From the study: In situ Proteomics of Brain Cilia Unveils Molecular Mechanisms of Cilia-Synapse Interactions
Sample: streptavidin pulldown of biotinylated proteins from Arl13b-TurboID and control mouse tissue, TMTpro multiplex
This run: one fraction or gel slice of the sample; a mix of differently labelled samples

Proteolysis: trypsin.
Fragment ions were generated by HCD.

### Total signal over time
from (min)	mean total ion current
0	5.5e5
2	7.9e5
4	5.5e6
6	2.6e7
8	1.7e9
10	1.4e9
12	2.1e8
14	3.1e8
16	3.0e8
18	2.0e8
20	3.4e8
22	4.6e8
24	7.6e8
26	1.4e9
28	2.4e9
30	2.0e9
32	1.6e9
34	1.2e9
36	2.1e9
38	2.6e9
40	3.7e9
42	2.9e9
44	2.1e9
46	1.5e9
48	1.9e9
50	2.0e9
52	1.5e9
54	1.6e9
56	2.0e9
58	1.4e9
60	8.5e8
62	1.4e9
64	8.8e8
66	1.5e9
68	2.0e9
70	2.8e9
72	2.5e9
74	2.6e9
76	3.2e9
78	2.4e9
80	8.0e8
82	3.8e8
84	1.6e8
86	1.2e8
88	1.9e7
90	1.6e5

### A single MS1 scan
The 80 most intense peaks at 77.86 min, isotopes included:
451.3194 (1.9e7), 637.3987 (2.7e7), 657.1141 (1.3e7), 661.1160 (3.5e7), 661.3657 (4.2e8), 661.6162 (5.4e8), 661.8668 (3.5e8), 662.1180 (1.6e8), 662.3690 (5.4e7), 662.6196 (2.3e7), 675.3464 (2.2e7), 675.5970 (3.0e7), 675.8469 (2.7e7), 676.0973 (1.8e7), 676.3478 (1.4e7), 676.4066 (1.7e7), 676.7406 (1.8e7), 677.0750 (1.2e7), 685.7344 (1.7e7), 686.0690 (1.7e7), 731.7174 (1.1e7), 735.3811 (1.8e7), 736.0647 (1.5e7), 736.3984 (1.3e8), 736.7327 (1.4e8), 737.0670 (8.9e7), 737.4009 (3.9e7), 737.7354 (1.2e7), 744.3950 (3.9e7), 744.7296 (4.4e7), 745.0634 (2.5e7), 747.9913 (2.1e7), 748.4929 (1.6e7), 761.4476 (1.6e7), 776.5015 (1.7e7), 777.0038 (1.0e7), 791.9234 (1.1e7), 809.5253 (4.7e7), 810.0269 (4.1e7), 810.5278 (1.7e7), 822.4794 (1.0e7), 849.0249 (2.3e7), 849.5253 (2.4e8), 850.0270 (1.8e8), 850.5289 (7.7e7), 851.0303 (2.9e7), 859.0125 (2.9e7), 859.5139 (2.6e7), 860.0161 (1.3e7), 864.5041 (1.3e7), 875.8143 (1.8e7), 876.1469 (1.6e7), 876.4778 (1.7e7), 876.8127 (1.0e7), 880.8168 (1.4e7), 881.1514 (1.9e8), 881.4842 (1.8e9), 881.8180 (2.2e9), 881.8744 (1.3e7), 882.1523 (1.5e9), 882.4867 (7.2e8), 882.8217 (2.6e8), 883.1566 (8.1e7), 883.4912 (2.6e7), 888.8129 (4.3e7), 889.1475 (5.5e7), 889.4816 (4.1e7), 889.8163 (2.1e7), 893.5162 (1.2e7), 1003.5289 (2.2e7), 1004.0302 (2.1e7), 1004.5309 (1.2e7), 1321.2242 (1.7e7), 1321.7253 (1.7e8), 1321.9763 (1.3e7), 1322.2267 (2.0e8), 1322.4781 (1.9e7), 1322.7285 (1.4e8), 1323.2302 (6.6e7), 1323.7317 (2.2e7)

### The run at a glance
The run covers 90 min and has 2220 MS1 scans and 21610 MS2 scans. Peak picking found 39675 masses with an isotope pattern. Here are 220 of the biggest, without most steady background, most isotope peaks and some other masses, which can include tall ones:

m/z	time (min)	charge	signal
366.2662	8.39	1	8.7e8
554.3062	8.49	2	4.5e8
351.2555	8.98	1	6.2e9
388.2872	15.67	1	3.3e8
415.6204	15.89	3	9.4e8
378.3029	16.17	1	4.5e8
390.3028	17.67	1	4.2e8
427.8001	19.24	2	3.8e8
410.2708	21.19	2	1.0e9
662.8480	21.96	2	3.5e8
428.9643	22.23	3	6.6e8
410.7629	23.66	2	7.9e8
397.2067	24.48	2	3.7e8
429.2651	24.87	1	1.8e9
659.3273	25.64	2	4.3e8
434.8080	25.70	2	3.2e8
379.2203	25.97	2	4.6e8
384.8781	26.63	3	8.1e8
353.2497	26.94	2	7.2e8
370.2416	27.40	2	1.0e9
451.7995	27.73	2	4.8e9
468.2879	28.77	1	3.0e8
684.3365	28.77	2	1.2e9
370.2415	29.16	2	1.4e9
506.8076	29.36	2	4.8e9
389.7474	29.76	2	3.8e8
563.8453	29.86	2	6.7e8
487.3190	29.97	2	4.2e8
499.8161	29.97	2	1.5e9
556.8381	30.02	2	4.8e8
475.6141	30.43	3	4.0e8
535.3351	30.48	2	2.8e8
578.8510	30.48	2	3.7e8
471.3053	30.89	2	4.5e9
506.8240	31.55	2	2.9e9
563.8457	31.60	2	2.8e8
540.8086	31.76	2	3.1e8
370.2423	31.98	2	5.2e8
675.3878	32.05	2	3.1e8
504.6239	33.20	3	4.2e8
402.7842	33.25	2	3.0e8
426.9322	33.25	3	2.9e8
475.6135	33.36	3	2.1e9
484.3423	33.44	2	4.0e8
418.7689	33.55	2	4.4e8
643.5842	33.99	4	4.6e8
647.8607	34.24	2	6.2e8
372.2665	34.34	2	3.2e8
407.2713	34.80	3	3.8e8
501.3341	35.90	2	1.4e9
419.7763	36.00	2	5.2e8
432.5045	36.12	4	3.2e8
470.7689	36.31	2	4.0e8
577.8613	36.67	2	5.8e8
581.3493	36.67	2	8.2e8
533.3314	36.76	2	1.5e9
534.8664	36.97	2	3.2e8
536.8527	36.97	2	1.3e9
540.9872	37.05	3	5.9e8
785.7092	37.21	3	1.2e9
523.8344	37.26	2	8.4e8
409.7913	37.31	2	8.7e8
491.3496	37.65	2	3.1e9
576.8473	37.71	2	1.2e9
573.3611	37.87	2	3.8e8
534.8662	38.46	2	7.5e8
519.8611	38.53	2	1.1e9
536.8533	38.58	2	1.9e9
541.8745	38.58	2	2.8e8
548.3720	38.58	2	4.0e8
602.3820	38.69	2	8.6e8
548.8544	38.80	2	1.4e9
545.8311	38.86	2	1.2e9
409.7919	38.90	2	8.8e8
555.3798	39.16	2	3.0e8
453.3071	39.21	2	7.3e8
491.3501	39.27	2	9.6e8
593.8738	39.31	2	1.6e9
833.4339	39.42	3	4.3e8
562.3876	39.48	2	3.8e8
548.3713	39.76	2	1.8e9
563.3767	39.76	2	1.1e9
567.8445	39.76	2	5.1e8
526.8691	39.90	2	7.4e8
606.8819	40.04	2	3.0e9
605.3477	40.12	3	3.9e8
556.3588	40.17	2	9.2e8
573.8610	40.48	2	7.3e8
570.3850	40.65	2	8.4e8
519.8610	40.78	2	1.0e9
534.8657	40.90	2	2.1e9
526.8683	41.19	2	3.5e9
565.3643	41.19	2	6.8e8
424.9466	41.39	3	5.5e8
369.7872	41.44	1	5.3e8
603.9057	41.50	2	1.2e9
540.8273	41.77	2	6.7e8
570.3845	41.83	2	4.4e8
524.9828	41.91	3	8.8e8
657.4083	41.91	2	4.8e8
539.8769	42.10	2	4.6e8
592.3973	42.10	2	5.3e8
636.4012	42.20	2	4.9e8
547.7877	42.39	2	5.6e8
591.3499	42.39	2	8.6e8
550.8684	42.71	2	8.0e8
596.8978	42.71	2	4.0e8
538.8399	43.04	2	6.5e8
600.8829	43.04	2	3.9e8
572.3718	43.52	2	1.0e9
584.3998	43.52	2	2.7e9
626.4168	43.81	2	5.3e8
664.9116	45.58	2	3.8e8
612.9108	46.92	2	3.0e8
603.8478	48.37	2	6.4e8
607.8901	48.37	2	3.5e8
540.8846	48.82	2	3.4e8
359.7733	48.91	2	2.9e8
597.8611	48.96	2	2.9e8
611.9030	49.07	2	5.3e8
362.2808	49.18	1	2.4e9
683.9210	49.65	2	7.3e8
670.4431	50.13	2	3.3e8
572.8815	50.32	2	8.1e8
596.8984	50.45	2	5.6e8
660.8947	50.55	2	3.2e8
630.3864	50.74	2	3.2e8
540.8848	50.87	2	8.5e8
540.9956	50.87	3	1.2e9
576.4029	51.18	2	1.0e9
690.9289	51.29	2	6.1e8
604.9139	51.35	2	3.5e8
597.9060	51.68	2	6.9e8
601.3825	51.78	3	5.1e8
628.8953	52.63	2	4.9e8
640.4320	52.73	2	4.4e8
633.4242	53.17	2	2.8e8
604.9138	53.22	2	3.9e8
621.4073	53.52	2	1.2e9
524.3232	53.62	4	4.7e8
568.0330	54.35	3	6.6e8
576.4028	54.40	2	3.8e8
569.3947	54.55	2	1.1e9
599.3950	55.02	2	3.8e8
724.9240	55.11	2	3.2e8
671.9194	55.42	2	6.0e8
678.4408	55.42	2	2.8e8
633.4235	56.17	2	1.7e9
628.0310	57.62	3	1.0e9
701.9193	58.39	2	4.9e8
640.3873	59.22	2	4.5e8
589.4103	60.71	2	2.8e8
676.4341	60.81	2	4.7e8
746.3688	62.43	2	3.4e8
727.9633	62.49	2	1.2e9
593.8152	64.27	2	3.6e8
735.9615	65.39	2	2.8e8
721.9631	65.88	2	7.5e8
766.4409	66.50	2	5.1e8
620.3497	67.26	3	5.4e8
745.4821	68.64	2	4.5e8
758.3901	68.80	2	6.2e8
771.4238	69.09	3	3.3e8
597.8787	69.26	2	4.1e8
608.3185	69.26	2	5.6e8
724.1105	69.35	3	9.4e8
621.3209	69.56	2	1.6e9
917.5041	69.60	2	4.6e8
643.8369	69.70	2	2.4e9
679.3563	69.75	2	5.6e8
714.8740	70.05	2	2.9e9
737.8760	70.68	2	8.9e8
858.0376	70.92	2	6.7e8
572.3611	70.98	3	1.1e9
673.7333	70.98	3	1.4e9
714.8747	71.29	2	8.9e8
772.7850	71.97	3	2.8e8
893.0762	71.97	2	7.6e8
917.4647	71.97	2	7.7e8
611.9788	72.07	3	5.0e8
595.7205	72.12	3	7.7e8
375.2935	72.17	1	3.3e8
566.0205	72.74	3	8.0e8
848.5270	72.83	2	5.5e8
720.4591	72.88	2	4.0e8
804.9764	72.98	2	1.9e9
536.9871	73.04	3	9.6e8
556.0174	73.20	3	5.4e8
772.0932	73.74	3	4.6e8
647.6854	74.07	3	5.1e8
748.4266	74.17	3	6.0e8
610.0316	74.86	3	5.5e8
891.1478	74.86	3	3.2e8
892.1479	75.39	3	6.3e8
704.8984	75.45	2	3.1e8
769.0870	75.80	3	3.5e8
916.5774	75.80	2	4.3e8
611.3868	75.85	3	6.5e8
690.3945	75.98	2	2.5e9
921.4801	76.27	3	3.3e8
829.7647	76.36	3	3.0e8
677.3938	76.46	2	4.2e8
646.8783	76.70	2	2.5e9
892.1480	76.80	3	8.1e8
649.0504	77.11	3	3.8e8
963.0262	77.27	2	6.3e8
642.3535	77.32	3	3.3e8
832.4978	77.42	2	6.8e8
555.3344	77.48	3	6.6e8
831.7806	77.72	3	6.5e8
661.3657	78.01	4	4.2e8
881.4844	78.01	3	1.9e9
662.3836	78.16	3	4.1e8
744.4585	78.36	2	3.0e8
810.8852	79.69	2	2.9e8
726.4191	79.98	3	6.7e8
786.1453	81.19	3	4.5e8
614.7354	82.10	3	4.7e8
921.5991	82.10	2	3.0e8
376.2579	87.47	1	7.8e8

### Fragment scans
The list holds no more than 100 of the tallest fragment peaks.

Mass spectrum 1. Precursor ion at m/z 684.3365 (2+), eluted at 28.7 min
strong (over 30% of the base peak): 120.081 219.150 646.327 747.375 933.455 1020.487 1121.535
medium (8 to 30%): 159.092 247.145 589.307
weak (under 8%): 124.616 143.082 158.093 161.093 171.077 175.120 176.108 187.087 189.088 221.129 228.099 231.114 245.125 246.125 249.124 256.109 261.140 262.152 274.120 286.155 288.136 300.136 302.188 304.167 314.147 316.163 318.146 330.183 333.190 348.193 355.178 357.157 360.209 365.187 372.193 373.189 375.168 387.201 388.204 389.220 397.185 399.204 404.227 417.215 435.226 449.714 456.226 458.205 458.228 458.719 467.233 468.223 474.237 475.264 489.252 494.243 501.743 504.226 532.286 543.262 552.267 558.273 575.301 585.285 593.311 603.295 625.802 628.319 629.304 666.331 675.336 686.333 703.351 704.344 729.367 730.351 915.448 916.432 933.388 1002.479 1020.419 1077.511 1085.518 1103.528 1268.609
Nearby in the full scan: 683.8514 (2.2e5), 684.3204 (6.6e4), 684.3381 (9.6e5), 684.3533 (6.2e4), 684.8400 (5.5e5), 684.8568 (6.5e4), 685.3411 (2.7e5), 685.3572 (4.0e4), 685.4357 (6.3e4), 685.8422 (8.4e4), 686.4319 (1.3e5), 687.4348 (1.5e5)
ID: VFTSWTGGGAAASR (almost certain, 99%)
Source protein: Protease 1 (P15636, Achromobacter lyticus), a common contaminant
Ion assignments:
m/z 175.12: y1
m/z 262.15: y2
m/z 333.19: y3
m/z 404.23: y4
m/z 475.26: y5
m/z 532.29: y6
m/z 589.31: y7
m/z 646.33: y8
m/z 747.38: y9
m/z 933.46: y10
m/z 467.23: y10++
m/z 1020.49: y11
m/z 1121.54: y12
m/z 1268.61: y13
m/z 247.15: b2
m/z 348.19: b3
m/z 435.23: b4
m/z 158.09: y1-NH3
m/z 245.13: y2-NH3
m/z 316.16: y3-NH3
m/z 387.20: y4-NH3
m/z 286.16: y7-H2O++
m/z 628.32: y8-H2O
m/z 629.30: y8-NH3
m/z 729.37: y9-H2O
m/z 730.35: y9-NH3
m/z 365.19: y9-H2O++
m/z 915.45: y10-H2O
m/z 916.43: y10-NH3
m/z 458.72: y10-NH3++
m/z 1002.48: y11-H2O
m/z 501.74: y11-H2O++
m/z 1103.53: y12-H2O
m/z 552.27: y12-H2O++
m/z 625.80: y13-H2O++
m/z 330.18: b3-H2O
m/z 417.22: b4-H2O
m/z 603.30: b5-H2O
m/z 704.34: b6-H2O
m/z 219.15: a2
m/z 675.34: precursor-H2O++
m/z 143.08: int AA
m/z 161.09: int TS-CO
m/z 171.08: int TS-H2O
m/z 189.09: int TS
m/z 221.13: int FT-CO
m/z 231.11: int FT-H2O
m/z 246.13: int SW-CO
m/z 249.12: int FT
m/z 256.11: int SW-H2O
m/z 274.12: int SW
m/z 288.14: int WT
m/z 357.16: int TSW-H2O
m/z 375.17: int TSW
m/z 120.08: imm. F
m/z 159.09: imm. W

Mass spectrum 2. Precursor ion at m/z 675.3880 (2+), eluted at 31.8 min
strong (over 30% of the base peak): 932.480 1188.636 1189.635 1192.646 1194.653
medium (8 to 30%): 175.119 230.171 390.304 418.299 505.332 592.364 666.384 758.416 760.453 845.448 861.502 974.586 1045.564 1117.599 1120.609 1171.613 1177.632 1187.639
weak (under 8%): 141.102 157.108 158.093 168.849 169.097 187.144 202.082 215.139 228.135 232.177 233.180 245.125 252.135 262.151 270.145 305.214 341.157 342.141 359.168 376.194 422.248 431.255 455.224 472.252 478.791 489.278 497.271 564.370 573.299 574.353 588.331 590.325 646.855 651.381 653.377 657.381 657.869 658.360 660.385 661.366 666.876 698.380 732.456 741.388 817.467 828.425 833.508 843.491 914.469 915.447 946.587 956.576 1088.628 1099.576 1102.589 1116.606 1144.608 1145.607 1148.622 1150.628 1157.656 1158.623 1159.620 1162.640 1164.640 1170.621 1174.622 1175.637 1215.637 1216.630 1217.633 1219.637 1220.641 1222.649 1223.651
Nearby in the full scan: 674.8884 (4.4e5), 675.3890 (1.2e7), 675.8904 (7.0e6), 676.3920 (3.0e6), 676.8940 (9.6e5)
ID: [+304.2071]-LSSPATLNSR (almost certain, 99%)
Source protein: Trypsin (P00761, Sus scrofa), a common contaminant
Ion assignments:
m/z 175.12: y1
m/z 262.15: y2
m/z 376.19: y3
m/z 489.28: y4
m/z 590.33: y5
m/z 661.37: y6
m/z 758.42: y7
m/z 845.45: y8
m/z 932.48: y9
m/z 418.30: b1
m/z 505.33: b2
m/z 592.36: b3
m/z 760.45: b5
m/z 861.50: b6
m/z 974.59: b7
m/z 1088.63: b8
m/z 157.11: y1-H2O
m/z 158.09: y1-NH3
m/z 245.13: y2-NH3
m/z 359.17: y3-NH3
m/z 472.25: y4-NH3
m/z 573.30: y5-NH3
m/z 741.39: y7-NH3
m/z 828.43: y8-NH3
m/z 914.47: y9-H2O
m/z 915.45: y9-NH3
m/z 574.35: b3-H2O
m/z 843.49: b6-H2O
m/z 956.58: b7-H2O
m/z 1157.66: b9-H2O
m/z 390.30: a1
m/z 564.37: a3
m/z 732.46: a5
m/z 833.51: a6
m/z 946.59: a7
m/z 666.38: precursor-H2O++
m/z 666.88: precursor-NH3++
m/z 252.14: int PAT-H2O
m/z 270.15: int PAT
m/z 497.27: int PATLN
m/z 305.21: tag ion

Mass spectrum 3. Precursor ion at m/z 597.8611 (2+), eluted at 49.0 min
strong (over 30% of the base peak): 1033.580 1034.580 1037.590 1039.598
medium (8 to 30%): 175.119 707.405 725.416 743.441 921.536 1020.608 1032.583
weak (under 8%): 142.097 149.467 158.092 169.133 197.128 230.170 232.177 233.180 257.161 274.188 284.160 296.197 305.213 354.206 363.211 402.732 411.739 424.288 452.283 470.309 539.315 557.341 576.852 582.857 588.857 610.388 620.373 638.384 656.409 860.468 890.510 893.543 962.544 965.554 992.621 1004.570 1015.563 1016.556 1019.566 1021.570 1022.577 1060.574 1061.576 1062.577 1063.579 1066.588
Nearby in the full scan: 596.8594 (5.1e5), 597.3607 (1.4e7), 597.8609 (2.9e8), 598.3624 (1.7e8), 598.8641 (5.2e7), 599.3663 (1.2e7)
ID: [+304.2071]-FSVSPVVR (almost certain, 99%)
Source protein: Elongation factor 2 (Eef2, P58252)
Ion assignments:
m/z 175.12: y1
m/z 274.19: y2
m/z 470.31: y4
m/z 557.34: y5
m/z 656.41: y6
m/z 743.44: y7
m/z 452.28: b1
m/z 539.32: b2
m/z 638.38: b3
m/z 725.42: b4
m/z 921.54: b6
m/z 1020.61: b7
m/z 158.09: y1-NH3
m/z 257.16: y2-NH3
m/z 620.37: b3-H2O
m/z 707.41: b4-H2O
m/z 424.29: a1
m/z 610.39: a3
m/z 893.54: a6
m/z 588.86: precursor-H2O++
m/z 284.16: int VSP
m/z 296.20: int PVV
m/z 305.21: tag ion

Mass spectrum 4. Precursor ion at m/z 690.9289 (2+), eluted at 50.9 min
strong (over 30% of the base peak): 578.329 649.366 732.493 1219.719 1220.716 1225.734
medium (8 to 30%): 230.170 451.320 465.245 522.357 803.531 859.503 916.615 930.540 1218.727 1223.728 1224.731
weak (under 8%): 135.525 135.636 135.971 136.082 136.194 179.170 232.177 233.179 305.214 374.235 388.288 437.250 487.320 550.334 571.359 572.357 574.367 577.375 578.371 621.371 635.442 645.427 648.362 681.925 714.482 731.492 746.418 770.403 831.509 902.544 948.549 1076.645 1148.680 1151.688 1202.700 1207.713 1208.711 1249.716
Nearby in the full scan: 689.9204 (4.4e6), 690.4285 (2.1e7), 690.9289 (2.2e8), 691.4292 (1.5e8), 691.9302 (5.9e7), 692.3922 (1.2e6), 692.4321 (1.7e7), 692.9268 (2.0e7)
ID: [+304.2071]-C[+57.0215]LAPLAK[+304.2071] (almost certain, 99%)
Source protein: Glyceraldehyde-3-phosphate dehydrogenase (Gapdh, P16858) (or a close relative)
Ion assignments:
m/z 451.32: y1
m/z 522.36: y2
m/z 635.44: y3
m/z 732.49: y4
m/z 803.53: y5
m/z 916.62: y6
m/z 465.25: b1
m/z 578.33: b2
m/z 649.37: b3
m/z 746.42: b4
m/z 859.50: b5
m/z 930.54: b6
m/z 714.48: y4-H2O
m/z 437.25: a1
m/z 550.33: a2
m/z 621.37: a3
m/z 831.51: a5
m/z 902.54: a6
m/z 681.93: precursor-H2O++
m/z 305.21: tag ion

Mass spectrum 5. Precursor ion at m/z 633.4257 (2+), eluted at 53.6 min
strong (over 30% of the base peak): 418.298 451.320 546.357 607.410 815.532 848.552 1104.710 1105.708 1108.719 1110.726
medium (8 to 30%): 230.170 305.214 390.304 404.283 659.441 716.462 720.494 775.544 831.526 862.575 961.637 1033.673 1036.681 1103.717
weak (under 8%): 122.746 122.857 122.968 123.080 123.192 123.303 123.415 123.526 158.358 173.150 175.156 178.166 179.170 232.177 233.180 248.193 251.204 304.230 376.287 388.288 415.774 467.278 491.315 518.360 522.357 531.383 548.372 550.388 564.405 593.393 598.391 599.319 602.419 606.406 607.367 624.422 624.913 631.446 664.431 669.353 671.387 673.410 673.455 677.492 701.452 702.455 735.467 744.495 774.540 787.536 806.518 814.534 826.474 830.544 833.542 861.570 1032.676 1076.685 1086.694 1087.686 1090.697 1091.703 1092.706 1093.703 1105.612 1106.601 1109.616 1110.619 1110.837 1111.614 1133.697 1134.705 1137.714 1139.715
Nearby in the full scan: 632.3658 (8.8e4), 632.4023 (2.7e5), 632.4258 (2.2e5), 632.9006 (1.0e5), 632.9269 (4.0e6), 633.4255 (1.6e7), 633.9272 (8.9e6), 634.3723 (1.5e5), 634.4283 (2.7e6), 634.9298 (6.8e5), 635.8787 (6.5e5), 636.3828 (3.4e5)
ID: [+304.2071]-LLAAAAK[+304.2071] (almost certain, 99%)
Source protein: Protein SERAC1 (Serac1, Q3U213)
Ion assignments:
m/z 451.32: y1
m/z 522.36: y2
m/z 593.39: y3
m/z 664.43: y4
m/z 735.47: y5
m/z 848.55: y6
m/z 418.30: b1
m/z 531.38: b2
m/z 602.42: b3
m/z 673.46: b4
m/z 744.50: b5
m/z 815.53: b6
m/z 831.53: y6-NH3
m/z 390.30: a1
m/z 787.54: a6
m/z 624.42: precursor-H2O++
m/z 624.91: precursor-NH3++
m/z 305.21: tag ion

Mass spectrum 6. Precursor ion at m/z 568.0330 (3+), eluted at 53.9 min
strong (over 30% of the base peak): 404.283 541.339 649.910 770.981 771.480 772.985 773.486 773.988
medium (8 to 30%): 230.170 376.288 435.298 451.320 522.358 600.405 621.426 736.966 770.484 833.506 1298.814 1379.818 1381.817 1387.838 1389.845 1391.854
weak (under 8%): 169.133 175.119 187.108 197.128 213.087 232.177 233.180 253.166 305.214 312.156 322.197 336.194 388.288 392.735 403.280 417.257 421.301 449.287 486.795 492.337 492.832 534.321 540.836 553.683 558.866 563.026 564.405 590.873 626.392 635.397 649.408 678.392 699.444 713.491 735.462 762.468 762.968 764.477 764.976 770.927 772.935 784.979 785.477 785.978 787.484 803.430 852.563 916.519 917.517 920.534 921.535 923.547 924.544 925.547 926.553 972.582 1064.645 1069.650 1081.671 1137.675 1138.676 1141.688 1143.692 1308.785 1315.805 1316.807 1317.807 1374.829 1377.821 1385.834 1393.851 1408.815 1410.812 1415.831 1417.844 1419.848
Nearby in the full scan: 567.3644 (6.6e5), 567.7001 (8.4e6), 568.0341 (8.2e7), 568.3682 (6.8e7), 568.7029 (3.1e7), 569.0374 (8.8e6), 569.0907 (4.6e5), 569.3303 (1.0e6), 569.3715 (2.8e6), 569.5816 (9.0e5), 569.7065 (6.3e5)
ID: [+304.2071]-VPVIRPDVAK[+304.2071] (almost certain, 99%)
Source protein: Propionyl-CoA carboxylase alpha chain, mitochondrial (Pcca, Q91ZA3)
Ion assignments:
m/z 451.32: y1
m/z 522.36: y2
m/z 621.43: y3
m/z 833.51: y5
m/z 417.26: y5++
m/z 1298.81: y9
m/z 649.91: y9++
m/z 404.28: b1
m/z 600.41: b3
m/z 713.49: b4
m/z 435.30: b5++
m/z 1081.67: b7
m/z 541.34: b7++
m/z 590.87: b8++
m/z 626.39: b9++
m/z 253.17: y2-NH3++
m/z 972.58: y6-NH3
m/z 486.80: y6-NH3++
m/z 852.56: b5-NH3
m/z 1064.65: b7-NH3
m/z 376.29: a1
m/z 312.16: int PDV
m/z 678.39: int PVIRPD
m/z 305.21: tag ion

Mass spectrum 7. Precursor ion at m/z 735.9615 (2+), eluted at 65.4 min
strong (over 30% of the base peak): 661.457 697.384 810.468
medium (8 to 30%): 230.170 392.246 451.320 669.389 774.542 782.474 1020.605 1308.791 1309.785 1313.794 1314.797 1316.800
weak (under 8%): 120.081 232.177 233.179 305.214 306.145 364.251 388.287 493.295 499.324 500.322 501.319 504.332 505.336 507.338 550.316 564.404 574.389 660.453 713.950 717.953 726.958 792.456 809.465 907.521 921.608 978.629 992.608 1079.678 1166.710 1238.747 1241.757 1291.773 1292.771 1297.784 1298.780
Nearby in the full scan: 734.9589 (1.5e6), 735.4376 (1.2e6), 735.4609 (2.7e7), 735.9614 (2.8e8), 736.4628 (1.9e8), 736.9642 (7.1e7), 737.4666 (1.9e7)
ID: [+304.2071]-STGFIPIK[+304.2071] (almost certain, 99%)
Source protein: Microtubule-associated protein 1B (Map1b, P14873)
Ion assignments:
m/z 451.32: y1
m/z 564.40: y2
m/z 661.46: y3
m/z 774.54: y4
m/z 921.61: y5
m/z 978.63: y6
m/z 1079.68: y7
m/z 392.25: b1
m/z 493.30: b2
m/z 550.32: b3
m/z 697.38: b4
m/z 810.47: b5
m/z 907.52: b6
m/z 1020.61: b7
m/z 792.46: b5-H2O
m/z 364.25: a1
m/z 669.39: a4
m/z 782.47: a5
m/z 992.61: a7
m/z 726.96: precursor-H2O++
m/z 306.15: int TGF
m/z 120.08: imm. F
m/z 305.21: tag ion

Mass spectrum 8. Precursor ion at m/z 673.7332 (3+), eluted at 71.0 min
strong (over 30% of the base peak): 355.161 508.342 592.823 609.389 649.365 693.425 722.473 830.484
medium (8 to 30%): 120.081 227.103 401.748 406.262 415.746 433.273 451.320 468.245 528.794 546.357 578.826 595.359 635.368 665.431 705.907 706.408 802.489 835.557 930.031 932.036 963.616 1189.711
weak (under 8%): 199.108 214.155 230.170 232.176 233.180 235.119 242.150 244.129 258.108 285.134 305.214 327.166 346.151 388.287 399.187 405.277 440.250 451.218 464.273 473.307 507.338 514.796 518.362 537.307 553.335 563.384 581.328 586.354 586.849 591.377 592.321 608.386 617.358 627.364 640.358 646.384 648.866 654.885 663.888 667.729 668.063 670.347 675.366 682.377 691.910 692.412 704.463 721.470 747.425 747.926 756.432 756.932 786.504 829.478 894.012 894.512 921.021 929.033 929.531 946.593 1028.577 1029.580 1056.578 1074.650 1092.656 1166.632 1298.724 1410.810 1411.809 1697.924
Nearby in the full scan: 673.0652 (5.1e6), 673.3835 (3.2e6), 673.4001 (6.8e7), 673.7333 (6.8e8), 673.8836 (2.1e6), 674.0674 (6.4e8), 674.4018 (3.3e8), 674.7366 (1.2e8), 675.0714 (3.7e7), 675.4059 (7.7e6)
ID: [+304.2071]-QLFHPEQLITGK[+304.2071] (almost certain, 99%)
Source protein: Tubulin alpha-1B chain (Tuba1b, P05213) (or a close relative)
Ion assignments:
m/z 451.32: y1
m/z 508.34: y2
m/z 609.39: y3
m/z 722.47: y4
m/z 835.56: y5
m/z 963.62: y6
m/z 1092.66: y7
m/z 1189.71: y8
m/z 595.36: y8++
m/z 663.89: y9++
m/z 433.27: b1
m/z 546.36: b2
m/z 693.43: b3
m/z 830.48: b4
m/z 415.75: b4++
m/z 464.27: b5++
m/z 1056.58: b6
m/z 528.79: b6++
m/z 592.82: b7++
m/z 649.37: b8++
m/z 1410.81: b9
m/z 705.91: b9++
m/z 756.43: b10++
m/z 591.38: y3-H2O
m/z 704.46: y4-H2O
m/z 946.59: y6-NH3
m/z 473.31: y6-H2O++
m/z 1074.65: y7-H2O
m/z 586.35: y8-H2O++
m/z 586.85: y8-NH3++
m/z 654.89: y9-H2O++
m/z 1166.63: b7-H2O
m/z 640.36: b8-H2O++
m/z 747.43: b10-H2O++
m/z 405.28: a1
m/z 518.36: a2
m/z 665.43: a3
m/z 802.49: a4
m/z 667.73: precursor-H2O+++
m/z 668.06: precursor-NH3+++
m/z 199.11: int PE-CO
m/z 214.16: int QL-CO
m/z 227.10: int PE
m/z 235.12: int HP
m/z 242.15: int QL
m/z 258.11: int EQ
m/z 285.13: int FH
m/z 355.16: int PEQ
m/z 468.25: int PEQL
m/z 581.33: int PEQLI
m/z 682.38: int PEQLIT
m/z 120.08: imm. F
m/z 305.21: tag ion
m/z 706.41: b9++ 13C
m/z 747.93: b10-H2O++ 13C
m/z 756.93: b10++ 13C
m/z 1411.81: b9 13C

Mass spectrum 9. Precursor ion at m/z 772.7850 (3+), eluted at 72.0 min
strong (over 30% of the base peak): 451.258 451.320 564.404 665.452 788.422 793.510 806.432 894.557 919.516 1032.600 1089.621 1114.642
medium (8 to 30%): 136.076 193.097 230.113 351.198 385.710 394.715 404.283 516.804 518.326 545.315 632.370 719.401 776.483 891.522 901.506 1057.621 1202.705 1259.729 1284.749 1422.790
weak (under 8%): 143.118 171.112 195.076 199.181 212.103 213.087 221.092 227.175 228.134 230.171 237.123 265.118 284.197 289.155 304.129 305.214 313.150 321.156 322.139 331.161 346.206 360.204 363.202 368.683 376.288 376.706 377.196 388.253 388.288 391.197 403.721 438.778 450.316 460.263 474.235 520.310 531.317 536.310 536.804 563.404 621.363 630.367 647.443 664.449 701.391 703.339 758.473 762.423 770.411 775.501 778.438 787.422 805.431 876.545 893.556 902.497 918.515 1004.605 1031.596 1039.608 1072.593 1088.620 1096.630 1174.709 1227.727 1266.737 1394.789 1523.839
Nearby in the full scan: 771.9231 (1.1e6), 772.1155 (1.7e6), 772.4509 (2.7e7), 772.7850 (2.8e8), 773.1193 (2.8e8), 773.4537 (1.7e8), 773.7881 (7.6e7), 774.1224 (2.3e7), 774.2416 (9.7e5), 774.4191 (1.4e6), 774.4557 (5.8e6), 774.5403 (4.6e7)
ID: [+304.2071]-VNNSSLIGLGYTQTLK[+304.2071] (almost certain, 99%)
Source protein: Non-selective voltage-gated ion channel VDAC1 (Vdac1, Q60932)
Ion assignments:
m/z 451.32: y1
m/z 564.40: y2
m/z 665.45: y3
m/z 793.51: y4
m/z 894.56: y5
m/z 1057.62: y6
m/z 1114.64: y7
m/z 1227.73: y8
m/z 1284.75: y9
m/z 404.28: b1
m/z 518.33: b2
m/z 632.37: b3
m/z 719.40: b4
m/z 806.43: b5
m/z 919.52: b6
m/z 1032.60: b7
m/z 1089.62: b8
m/z 1202.71: b9
m/z 1259.73: b10
m/z 1422.79: b11
m/z 1523.84: b12
m/z 647.44: y3-H2O
m/z 775.50: y4-H2O
m/z 776.48: y4-NH3
m/z 388.25: y4-H2O++
m/z 876.55: y5-H2O
m/z 438.78: y5-H2O++
m/z 1039.61: y6-H2O
m/z 520.31: y6-H2O++
m/z 1096.63: y7-H2O
m/z 1266.74: y9-H2O
m/z 701.39: b4-H2O
m/z 788.42: b5-H2O
m/z 901.51: b6-H2O
m/z 902.50: b6-NH3
m/z 1072.59: b8-NH3
m/z 376.29: a1
m/z 778.44: a5
m/z 891.52: a6
m/z 1004.61: a7
m/z 1174.71: a9
m/z 1394.79: a11
m/z 143.12: int IG-CO
m/z 171.11: int IG
m/z 193.10: int GY-CO
m/z 199.18: int LI-CO
m/z 212.10: int TQ-H2O
m/z 221.09: int GY
m/z 227.18: int LI
m/z 228.13: int GLG
m/z 230.11: int TQ
m/z 237.12: int YT-CO
m/z 265.12: int YT
m/z 284.20: int LIG
m/z 304.13: int GYT-H2O
m/z 313.15: int TQT-H2O
m/z 322.14: int GYT
m/z 331.16: int TQT
m/z 391.20: int GLGY
m/z 136.08: imm. Y
m/z 305.21: tag ion

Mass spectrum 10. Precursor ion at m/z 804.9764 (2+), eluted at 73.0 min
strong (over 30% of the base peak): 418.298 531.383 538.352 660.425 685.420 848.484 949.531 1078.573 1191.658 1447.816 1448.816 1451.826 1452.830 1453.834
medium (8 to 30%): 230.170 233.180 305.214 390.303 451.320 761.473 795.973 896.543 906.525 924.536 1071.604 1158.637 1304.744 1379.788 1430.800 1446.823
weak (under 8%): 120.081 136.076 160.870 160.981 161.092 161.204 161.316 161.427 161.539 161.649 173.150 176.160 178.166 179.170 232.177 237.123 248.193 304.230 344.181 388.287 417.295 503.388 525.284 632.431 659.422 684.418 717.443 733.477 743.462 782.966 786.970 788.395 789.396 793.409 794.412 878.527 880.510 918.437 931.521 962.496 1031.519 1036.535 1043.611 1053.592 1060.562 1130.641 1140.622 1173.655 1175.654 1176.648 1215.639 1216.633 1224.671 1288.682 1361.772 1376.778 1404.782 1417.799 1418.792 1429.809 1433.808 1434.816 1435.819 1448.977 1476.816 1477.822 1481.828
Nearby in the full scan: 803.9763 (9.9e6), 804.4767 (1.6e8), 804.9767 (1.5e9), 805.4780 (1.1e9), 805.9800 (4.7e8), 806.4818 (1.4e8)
ID: [+304.2071]-LIETYFSK[+304.2071] (almost certain, 99%)
Source protein: Myelin proteolipid protein (Plp1, P60202)
Ion assignments:
m/z 451.32: y1
m/z 538.35: y2
m/z 685.42: y3
m/z 848.48: y4
m/z 949.53: y5
m/z 1078.57: y6
m/z 1191.66: y7
m/z 418.30: b1
m/z 531.38: b2
m/z 660.43: b3
m/z 761.47: b4
m/z 924.54: b5
m/z 1071.60: b6
m/z 1158.64: b7
m/z 931.52: y5-H2O
m/z 1060.56: y6-H2O
m/z 1173.66: y7-H2O
m/z 743.46: b4-H2O
m/z 906.53: b5-H2O
m/z 1053.59: b6-H2O
m/z 1140.62: b7-H2O
m/z 390.30: a1
m/z 503.39: a2
m/z 632.43: a3
m/z 733.48: a4
m/z 896.54: a5
m/z 1043.61: a6
m/z 1130.64: a7
m/z 795.97: precursor-H2O++
m/z 344.18: int IET
m/z 120.08: imm. F
m/z 136.08: imm. Y
m/z 305.21: tag ion

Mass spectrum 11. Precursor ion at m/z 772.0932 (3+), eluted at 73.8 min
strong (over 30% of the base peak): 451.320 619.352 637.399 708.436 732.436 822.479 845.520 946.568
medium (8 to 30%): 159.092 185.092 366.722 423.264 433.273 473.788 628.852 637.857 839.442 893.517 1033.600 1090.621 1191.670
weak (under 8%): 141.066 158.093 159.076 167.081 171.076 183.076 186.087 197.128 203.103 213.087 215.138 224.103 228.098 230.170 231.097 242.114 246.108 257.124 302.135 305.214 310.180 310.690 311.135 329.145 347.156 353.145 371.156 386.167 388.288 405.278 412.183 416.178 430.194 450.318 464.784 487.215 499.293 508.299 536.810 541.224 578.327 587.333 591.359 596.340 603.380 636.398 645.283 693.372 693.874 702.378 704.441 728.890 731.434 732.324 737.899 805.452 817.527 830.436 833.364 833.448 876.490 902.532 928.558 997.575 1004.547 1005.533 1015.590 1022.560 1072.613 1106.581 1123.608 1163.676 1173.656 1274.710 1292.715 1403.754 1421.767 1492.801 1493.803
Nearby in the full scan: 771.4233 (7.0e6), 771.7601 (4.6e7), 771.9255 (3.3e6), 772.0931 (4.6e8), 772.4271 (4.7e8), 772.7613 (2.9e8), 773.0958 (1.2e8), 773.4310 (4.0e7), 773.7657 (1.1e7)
ID: [+304.2071]-QWLLTSGTTEANAWK[+304.2071] (almost certain, 99%)
Source protein: Streptavidin (P22629, Streptomyces avidinii), a common contaminant
Ion assignments:
m/z 451.32: y1
m/z 637.40: y2
m/z 708.44: y3
m/z 822.48: y4
m/z 893.52: y5
m/z 1022.56: y6
m/z 1123.61: y7
m/z 433.27: b1
m/z 619.35: b2
m/z 732.44: b3
m/z 845.52: b4
m/z 946.57: b5
m/z 1033.60: b6
m/z 1090.62: b7
m/z 1191.67: b8
m/z 1292.72: b9
m/z 1421.77: b10
m/z 1492.80: b11
m/z 310.69: y2-NH3++
m/z 805.45: y4-NH3
m/z 876.49: y5-NH3
m/z 1004.55: y6-H2O
m/z 1005.53: y6-NH3
m/z 1106.58: y7-NH3
m/z 928.56: b5-H2O
m/z 1015.59: b6-H2O
m/z 1072.61: b7-H2O
m/z 1173.66: b8-H2O
m/z 1274.71: b9-H2O
m/z 1403.75: b10-H2O
m/z 405.28: a1
m/z 591.36: a2
m/z 704.44: a3
m/z 817.53: a4
m/z 1163.68: a8
m/z 141.07: int GT-H2O
m/z 158.09: int AN-CO
m/z 159.08: int GT
m/z 185.09: int TT-H2O
m/z 186.09: int AN
m/z 197.13: int LT-H2O
m/z 203.10: int TT
m/z 213.09: int TE-H2O
m/z 215.14: int LT
m/z 228.10: int TSG-H2O
m/z 231.10: int TE
m/z 246.11: int TSG
m/z 257.12: int ANA
m/z 302.14: int TEA
m/z 347.16: int TSGT
m/z 386.17: int EANA
m/z 416.18: int TEAN
m/z 159.09: imm. W
m/z 305.21: tag ion
m/z 1493.80: b11 13C

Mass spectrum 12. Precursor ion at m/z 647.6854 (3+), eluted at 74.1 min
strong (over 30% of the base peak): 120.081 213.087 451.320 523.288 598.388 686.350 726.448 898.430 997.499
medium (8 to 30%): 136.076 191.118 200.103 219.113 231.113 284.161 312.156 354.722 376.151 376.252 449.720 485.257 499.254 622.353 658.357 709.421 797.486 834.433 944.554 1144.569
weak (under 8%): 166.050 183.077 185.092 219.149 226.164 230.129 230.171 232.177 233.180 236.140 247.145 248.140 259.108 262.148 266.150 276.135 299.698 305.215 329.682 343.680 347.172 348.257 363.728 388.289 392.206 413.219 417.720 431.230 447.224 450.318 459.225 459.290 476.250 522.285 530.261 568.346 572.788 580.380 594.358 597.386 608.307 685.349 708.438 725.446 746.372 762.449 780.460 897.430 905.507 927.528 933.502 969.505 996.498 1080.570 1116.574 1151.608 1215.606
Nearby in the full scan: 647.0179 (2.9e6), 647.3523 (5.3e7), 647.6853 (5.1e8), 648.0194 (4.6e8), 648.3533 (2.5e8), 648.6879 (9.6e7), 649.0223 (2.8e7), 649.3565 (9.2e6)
ID: [+304.2071]-AM[+15.9949]YPDVFAQFK[+304.2071] (almost certain, 99%)
Source protein: Pyruvate carboxylase, mitochondrial (Pc, Q05920)
Ion assignments:
m/z 451.32: y1
m/z 226.16: y1++
m/z 598.39: y2
m/z 299.70: y2++
m/z 726.45: y3
m/z 363.73: y3++
m/z 797.49: y4
m/z 944.55: y5
m/z 376.25: b1
m/z 523.29: b2
m/z 686.35: b3
m/z 898.43: b5
m/z 997.50: b6
m/z 1144.57: b7
m/z 1215.61: b8
m/z 580.38: y2-H2O
m/z 708.44: y3-H2O
m/z 709.42: y3-NH3
m/z 780.46: y4-NH3
m/z 927.53: y5-NH3
m/z 459.29: b2-CH4SO
m/z 622.35: b3-CH4SO
m/z 834.43: b5-CH4SO
m/z 933.50: b6-CH4SO
m/z 1080.57: b7-CH4SO
m/z 1151.61: b8-CH4SO
m/z 348.26: a1
m/z 658.36: a3
m/z 969.51: a6
m/z 1116.57: a7
m/z 185.09: int PD-CO
m/z 191.12: int FA-CO
m/z 200.10: int AQ
m/z 213.09: int PD
m/z 219.11: int FA
m/z 219.15: int VF-CO
m/z 247.15: int VF
m/z 248.14: int QF-CO
m/z 276.14: int QF
m/z 312.16: int PDV
m/z 347.17: int FAQ
m/z 376.15: int YPD
m/z 459.23: int PDVF
m/z 530.26: int PDVFA
m/z 120.08: imm. F
m/z 136.08: imm. Y
m/z 305.22: tag ion

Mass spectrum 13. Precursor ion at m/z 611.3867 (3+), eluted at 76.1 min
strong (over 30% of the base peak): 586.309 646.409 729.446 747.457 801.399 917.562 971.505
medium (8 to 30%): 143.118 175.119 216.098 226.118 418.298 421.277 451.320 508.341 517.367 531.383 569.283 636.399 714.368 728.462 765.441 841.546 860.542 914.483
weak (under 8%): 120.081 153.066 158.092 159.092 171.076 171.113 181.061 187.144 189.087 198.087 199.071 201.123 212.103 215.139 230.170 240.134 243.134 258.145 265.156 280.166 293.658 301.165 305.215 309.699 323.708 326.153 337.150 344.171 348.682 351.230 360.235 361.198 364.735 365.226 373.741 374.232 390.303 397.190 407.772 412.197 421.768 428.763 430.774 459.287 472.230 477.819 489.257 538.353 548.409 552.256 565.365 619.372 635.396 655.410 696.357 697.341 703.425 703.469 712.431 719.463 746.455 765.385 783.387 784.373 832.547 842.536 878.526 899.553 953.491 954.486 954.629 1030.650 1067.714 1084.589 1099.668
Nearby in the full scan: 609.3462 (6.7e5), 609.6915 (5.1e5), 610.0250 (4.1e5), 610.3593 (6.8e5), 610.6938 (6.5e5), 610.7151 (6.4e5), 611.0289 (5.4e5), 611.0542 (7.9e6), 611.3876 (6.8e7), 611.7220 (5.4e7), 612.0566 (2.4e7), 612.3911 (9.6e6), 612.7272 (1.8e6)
ID: [+304.2071]-IVPNILLEQGK[+304.2071] (almost certain, 99%)
Source protein: Citrate synthase, mitochondrial (Cs, Q9CZU6)
Ion assignments:
m/z 451.32: y1
m/z 508.34: y2
m/z 636.40: y3
m/z 765.44: y4
m/z 878.53: y5
m/z 418.30: b1
m/z 517.37: b2
m/z 728.46: b4
m/z 841.55: b5
m/z 954.63: b6
m/z 1067.71: b7
m/z 619.37: y3-NH3
m/z 390.30: a1
m/z 305.22: tag ion

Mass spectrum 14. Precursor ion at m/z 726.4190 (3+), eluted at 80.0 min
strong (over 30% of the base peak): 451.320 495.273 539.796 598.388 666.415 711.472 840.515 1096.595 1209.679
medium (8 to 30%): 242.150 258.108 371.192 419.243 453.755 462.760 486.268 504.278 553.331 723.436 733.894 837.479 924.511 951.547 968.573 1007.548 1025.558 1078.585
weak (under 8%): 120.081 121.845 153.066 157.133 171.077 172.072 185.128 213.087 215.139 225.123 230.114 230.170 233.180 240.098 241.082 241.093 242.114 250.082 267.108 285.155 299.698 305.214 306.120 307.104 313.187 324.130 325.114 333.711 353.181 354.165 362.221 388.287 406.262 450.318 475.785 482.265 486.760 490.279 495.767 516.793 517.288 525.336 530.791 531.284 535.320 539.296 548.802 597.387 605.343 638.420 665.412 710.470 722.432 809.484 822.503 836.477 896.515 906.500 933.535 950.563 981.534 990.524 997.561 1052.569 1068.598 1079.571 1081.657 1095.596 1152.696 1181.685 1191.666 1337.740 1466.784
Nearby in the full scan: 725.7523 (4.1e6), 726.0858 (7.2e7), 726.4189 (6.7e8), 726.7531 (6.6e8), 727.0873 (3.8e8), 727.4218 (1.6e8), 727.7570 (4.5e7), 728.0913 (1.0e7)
ID: [+304.2071]-TFIGNSTAIQELFK[+304.2071] (almost certain, 99%)
Source protein: Tubulin beta-2A chain (Tubb2a, Q7TMM9) (or a close relative)
Ion assignments:
m/z 451.32: y1
m/z 598.39: y2
m/z 299.70: y2++
m/z 711.47: y3
m/z 840.52: y4
m/z 968.57: y5
m/z 1081.66: y6
m/z 1152.70: y7
m/z 406.26: b1
m/z 553.33: b2
m/z 666.42: b3
m/z 723.44: b4
m/z 837.48: b5
m/z 924.51: b6
m/z 1025.56: b7
m/z 1096.60: b8
m/z 1209.68: b9
m/z 1337.74: b10
m/z 1466.78: b11
m/z 822.50: y4-H2O
m/z 950.56: y5-H2O
m/z 951.55: y5-NH3
m/z 475.79: y5-H2O++
m/z 535.32: b2-H2O
m/z 906.50: b6-H2O
m/z 1007.55: b7-H2O
m/z 1078.59: b8-H2O
m/z 1079.57: b8-NH3
m/z 1191.67: b9-H2O
m/z 525.34: a2
m/z 638.42: a3
m/z 809.48: a5
m/z 896.52: a6
m/z 997.56: a7
m/z 1068.60: a8
m/z 1181.69: a9
m/z 157.13: int AI-CO
m/z 172.07: int GN
m/z 185.13: int AI
m/z 230.11: int QE-CO
m/z 240.10: int QE-H2O
m/z 242.15: int IQ
m/z 258.11: int QE
m/z 285.16: int IGN
m/z 313.19: int AIQ
m/z 353.18: int IQE-H2O
m/z 371.19: int IQE
m/z 120.08: imm. F
m/z 305.21: tag ion

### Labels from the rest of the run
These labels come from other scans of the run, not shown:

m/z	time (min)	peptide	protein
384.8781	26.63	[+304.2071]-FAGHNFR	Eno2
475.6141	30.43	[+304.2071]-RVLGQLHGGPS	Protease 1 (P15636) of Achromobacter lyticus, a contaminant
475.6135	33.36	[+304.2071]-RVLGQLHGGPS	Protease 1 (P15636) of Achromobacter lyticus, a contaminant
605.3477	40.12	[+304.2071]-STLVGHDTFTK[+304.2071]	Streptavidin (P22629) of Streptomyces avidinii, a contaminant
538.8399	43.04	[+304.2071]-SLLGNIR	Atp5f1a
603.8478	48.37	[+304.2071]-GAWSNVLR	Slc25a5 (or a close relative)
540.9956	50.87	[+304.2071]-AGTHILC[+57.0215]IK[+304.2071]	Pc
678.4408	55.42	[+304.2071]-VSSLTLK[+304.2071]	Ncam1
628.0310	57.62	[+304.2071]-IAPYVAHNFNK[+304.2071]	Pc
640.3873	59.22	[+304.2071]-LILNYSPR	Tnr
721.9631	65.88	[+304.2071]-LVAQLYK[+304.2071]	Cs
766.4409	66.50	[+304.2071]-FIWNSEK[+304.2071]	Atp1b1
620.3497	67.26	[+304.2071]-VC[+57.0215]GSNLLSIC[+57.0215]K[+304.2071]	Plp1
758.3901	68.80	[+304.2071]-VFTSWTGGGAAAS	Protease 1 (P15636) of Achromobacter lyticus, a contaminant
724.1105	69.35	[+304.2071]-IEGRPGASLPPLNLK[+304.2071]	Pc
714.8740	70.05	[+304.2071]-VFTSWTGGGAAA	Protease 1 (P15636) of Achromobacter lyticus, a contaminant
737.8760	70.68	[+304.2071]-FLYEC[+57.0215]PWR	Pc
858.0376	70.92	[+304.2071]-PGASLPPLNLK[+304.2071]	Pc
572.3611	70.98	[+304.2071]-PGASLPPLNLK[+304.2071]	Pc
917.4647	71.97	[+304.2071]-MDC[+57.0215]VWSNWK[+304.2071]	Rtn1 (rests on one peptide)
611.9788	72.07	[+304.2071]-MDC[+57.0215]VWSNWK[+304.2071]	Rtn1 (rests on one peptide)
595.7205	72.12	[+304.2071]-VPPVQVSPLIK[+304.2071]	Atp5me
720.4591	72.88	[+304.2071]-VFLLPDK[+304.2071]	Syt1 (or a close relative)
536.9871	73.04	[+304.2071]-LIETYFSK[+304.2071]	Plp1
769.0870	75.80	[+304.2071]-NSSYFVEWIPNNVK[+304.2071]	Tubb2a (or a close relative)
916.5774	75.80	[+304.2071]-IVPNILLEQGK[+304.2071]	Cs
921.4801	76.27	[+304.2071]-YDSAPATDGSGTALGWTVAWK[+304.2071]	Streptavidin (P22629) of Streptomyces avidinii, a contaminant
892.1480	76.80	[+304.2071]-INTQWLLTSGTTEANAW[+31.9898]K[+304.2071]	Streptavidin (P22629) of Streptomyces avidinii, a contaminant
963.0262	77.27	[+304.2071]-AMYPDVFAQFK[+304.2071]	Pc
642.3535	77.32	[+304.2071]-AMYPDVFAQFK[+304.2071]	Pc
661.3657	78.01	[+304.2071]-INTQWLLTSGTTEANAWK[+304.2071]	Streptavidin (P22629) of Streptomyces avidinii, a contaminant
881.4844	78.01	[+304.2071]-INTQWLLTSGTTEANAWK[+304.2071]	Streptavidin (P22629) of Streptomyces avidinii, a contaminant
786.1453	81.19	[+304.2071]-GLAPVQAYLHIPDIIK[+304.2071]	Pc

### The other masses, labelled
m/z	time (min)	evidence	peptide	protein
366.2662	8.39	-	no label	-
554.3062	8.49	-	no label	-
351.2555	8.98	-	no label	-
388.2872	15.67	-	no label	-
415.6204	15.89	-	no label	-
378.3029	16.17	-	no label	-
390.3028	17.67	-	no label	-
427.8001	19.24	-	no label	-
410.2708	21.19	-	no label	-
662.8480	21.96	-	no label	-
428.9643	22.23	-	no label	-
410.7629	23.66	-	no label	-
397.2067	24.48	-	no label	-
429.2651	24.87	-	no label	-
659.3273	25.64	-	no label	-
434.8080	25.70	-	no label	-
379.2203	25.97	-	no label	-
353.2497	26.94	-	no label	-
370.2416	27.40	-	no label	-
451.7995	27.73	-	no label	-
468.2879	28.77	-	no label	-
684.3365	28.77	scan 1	VFTSWTGGGAAASR	Protease 1 (P15636) of Achromobacter lyticus, a contaminant
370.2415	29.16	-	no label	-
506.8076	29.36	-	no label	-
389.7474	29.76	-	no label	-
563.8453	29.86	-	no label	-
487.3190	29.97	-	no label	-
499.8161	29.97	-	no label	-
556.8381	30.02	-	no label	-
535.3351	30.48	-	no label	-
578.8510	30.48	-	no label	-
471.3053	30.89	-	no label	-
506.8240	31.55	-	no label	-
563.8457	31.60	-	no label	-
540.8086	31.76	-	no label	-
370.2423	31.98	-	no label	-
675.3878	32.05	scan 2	[+304.2071]-LSSPATLNSR	Trypsin (P00761) of Sus scrofa, a contaminant
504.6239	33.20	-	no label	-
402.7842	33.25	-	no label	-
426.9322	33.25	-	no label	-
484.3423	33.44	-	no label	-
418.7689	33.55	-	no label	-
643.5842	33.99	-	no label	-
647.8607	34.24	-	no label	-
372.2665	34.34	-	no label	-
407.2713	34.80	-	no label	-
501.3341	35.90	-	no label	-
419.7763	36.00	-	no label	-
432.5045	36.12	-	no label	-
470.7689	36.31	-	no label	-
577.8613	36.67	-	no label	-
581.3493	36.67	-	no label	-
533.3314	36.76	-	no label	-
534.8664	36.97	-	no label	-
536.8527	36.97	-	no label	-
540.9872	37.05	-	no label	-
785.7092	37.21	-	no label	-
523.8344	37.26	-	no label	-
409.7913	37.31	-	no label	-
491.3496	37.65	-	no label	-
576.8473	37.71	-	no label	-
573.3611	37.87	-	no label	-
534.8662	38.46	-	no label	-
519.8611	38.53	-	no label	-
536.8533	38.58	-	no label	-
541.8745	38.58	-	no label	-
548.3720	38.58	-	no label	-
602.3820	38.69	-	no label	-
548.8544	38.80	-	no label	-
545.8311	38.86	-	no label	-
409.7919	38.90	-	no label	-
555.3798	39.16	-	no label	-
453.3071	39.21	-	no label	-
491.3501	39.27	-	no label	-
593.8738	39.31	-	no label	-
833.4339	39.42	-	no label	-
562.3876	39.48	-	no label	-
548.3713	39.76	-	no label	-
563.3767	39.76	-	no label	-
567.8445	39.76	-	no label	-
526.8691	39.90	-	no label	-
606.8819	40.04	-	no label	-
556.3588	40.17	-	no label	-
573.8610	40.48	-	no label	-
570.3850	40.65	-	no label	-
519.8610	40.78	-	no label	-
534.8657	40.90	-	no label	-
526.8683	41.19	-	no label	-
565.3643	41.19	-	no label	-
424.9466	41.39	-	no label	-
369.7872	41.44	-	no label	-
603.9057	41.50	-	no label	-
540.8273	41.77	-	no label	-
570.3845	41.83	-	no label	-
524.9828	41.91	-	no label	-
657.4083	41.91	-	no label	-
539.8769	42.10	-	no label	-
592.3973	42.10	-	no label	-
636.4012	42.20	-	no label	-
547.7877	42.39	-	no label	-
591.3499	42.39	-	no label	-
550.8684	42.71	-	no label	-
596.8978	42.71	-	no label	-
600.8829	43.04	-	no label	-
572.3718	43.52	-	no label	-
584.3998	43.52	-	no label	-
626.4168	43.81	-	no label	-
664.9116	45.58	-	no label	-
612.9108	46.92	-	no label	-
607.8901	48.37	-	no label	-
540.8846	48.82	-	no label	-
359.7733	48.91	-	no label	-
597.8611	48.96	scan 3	[+304.2071]-FSVSPVVR	Eef2
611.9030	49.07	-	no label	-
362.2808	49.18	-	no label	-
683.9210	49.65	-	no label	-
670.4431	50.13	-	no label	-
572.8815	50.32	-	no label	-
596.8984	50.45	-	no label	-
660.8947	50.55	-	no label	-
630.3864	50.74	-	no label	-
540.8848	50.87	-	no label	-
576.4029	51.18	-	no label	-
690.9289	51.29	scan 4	[+304.2071]-C[+57.0215]LAPLAK[+304.2071]	Gapdh (or a close relative)
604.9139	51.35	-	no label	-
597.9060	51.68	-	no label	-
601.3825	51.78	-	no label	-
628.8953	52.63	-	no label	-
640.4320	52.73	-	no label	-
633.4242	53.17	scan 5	[+304.2071]-LLAAAAK[+304.2071]	Serac1
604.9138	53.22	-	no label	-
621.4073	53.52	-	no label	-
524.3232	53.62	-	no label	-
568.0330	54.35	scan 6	[+304.2071]-VPVIRPDVAK[+304.2071]	Pcca
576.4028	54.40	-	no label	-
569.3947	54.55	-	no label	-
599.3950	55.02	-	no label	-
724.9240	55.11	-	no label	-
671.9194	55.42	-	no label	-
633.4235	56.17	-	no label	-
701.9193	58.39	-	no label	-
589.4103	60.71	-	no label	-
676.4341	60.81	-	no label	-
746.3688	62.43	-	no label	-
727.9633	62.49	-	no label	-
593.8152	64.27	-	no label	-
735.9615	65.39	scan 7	[+304.2071]-STGFIPIK[+304.2071]	Map1b
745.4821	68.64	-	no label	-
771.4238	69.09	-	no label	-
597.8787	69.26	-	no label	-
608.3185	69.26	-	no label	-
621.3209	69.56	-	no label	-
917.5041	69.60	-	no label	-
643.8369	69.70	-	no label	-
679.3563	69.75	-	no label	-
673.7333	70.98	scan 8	[+304.2071]-QLFHPEQLITGK[+304.2071]	Tuba1b (or a close relative)
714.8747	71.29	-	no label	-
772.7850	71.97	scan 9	[+304.2071]-VNNSSLIGLGYTQTLK[+304.2071]	Vdac1
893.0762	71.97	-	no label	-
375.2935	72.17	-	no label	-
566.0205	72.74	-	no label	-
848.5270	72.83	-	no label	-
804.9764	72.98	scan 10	[+304.2071]-LIETYFSK[+304.2071]	Plp1
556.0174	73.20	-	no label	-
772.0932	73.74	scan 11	[+304.2071]-QWLLTSGTTEANAWK[+304.2071]	Streptavidin (P22629) of Streptomyces avidinii, a contaminant
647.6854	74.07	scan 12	[+304.2071]-AM[+15.9949]YPDVFAQFK[+304.2071]	Pc
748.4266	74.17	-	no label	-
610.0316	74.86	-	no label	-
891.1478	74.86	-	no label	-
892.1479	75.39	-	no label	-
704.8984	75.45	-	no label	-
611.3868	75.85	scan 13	[+304.2071]-IVPNILLEQGK[+304.2071]	Cs
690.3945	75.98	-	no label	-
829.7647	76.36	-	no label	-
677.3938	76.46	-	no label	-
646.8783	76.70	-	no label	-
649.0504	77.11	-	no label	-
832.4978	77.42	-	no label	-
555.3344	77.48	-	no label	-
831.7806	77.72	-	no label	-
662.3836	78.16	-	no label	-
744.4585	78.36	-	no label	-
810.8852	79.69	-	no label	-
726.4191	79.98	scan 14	[+304.2071]-TFIGNSTAIQELFK[+304.2071]	Tubb2a (or a close relative)
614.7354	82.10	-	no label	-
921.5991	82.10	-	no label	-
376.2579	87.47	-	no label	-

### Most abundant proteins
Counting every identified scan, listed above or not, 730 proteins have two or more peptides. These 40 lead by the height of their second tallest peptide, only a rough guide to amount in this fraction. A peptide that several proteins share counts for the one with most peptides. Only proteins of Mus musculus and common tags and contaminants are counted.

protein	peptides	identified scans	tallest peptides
Protease 1 (P15636, Achromobacter lyticus), a common contaminant	32	65	2.9e9 2.1e9 1.2e9
Tubulin alpha-1B chain (Tuba1b, P05213) (or a close relative)	20	33	1.4e9 1.2e9 7.1e8
Pyruvate carboxylase, mitochondrial (Pc, Q05920)	68	110	1.2e9 1.0e9 9.4e8
14-3-3 protein zeta/delta (Ywhaz, P63101)	4	10	1.3e9 1.0e9 3.8e7
Tubulin beta-2A chain (Tubb2a, Q7TMM9) (or a close relative)	19	35	1.4e9 6.7e8 3.5e8
Citrate synthase, mitochondrial (Cs, Q9CZU6)	20	49	7.5e8 6.5e8 3.5e8
Myelin proteolipid protein (Plp1, P60202)	13	24	1.9e9 5.4e8 2.1e8
Sodium/potassium-transporting ATPase subunit beta-1 (Atp1b1, P14094)	6	9	1.1e9 5.1e8 5.7e7
Streptavidin (P22629, Streptomyces avidinii), a common contaminant	29	100	1.9e9 4.6e8 3.9e8
Keratin, type II cytoskeletal 1 (KRT1, P04264, Homo sapiens), a common contaminant	13	17	5.7e8 4.2e8 6.0e7
AP-2 complex subunit beta (Ap2b1, Q9DBG3)	14	21	4.3e8 2.4e8 7.8e7
Dynamin-1 (Dnm1, P39053)	26	34	3.9e8 2.1e8 5.0e7
Tenascin-R (Tnr, Q8BYI9)	15	23	4.5e8 2.1e8 1.9e8
Glyceraldehyde-3-phosphate dehydrogenase (Gapdh, P16858)	23	34	6.1e8 1.9e8 1.4e8
Vesicle-fusing ATPase (Nsf, P46460)	16	17	3.0e8 1.9e8 1.3e8
Cytoplasmic dynein 1 heavy chain 1 (Dync1h1, Q9JHU4)	41	62	2.7e8 1.7e8 8.2e7
ATP synthase peripheral stalk subunit OSCP, mitochondrial (Atp5po, Q9DB20)	16	25	6.6e8 1.6e8 4.5e7
Glutathione S-transferase A4 (Gsta4, P24472)	6	9	1.8e8 1.6e8 6.7e7
AP-2 complex subunit alpha-1 (Ap2a1, P17426)	10	13	2.4e8 1.5e8 4.1e7
ADP/ATP translocase 2 (Slc25a5, P51881)	13	19	6.4e8 1.4e8 1.3e8
Protein SCAI (Scai, Q8C8N2)	11	11	1.5e8 1.3e8 9.1e7
Propionyl-CoA carboxylase alpha chain, mitochondrial (Pcca, Q91ZA3)	23	31	6.6e8 1.2e8 1.1e8
Malate dehydrogenase, mitochondrial (Mdh2, P08249)	2	2	1.7e8 1.2e8
Synaptojanin-1 (Synj1, Q8CHC4)	10	16	1.2e8 1.1e8 4.0e7
Neural cell adhesion molecule 1 (Ncam1, P13595)	10	13	2.8e8 1.1e8 8.3e7
Synaptotagmin-1 (Syt1, P46096)	5	6	4.0e8 1.1e8 5.1e7
Synapsin-2 (Syn2, Q64332)	6	11	2.1e8 1.0e8 1.2e7
Ryanodine receptor 2 (Ryr2, E9Q401)	42	57	9.6e7 8.0e7 5.6e7
Ubiquitin-like modifier-activating enzyme 1 (Uba1, Q02053)	17	21	2.3e8 7.9e7 3.9e7
Glycogen phosphorylase, muscle form (Pygm, Q9WUB3)	6	8	1.3e8 7.9e7 8.8e5
Non-selective voltage-gated ion channel VDAC1 (Vdac1, Q60932)	5	8	2.8e8 7.9e7 1.5e7
ADP-ribosylation factor 1 (Arf1, P84078) (or a close relative)	2	3	9.5e7 7.9e7
Glutamate decarboxylase 2 (Gad2, P48320)	6	8	2.6e8 7.8e7 3.5e6
Tubulin beta-4A chain (Tubb4a, Q9D6F9)	2	4	1.4e8 7.4e7
Microtubule-associated protein 1B (Map1b, P14873)	12	18	2.8e8 7.3e7 2.9e7
Serine/threonine-protein phosphatase 2A 56 kDa regulatory subunit (Ppp2r5d, Q7TNL5)	7	9	9.3e7 6.6e7 1.1e7
Sodium/potassium-transporting ATPase subunit alpha-3 (Atp1a3, Q6PIC6)	20	27	9.6e7 6.5e7 3.8e7
Trypsin (P00761, Sus scrofa), a common contaminant	10	17	3.1e8 6.5e7 4.3e7
ATP-dependent 6-phosphofructokinase, muscle type (Pfkm, P47857)	11	11	7.7e7 6.4e7 4.3e7
AP-2 complex subunit mu (Ap2m1, P84091)	7	8	8.9e7 6.4e7 9.8e6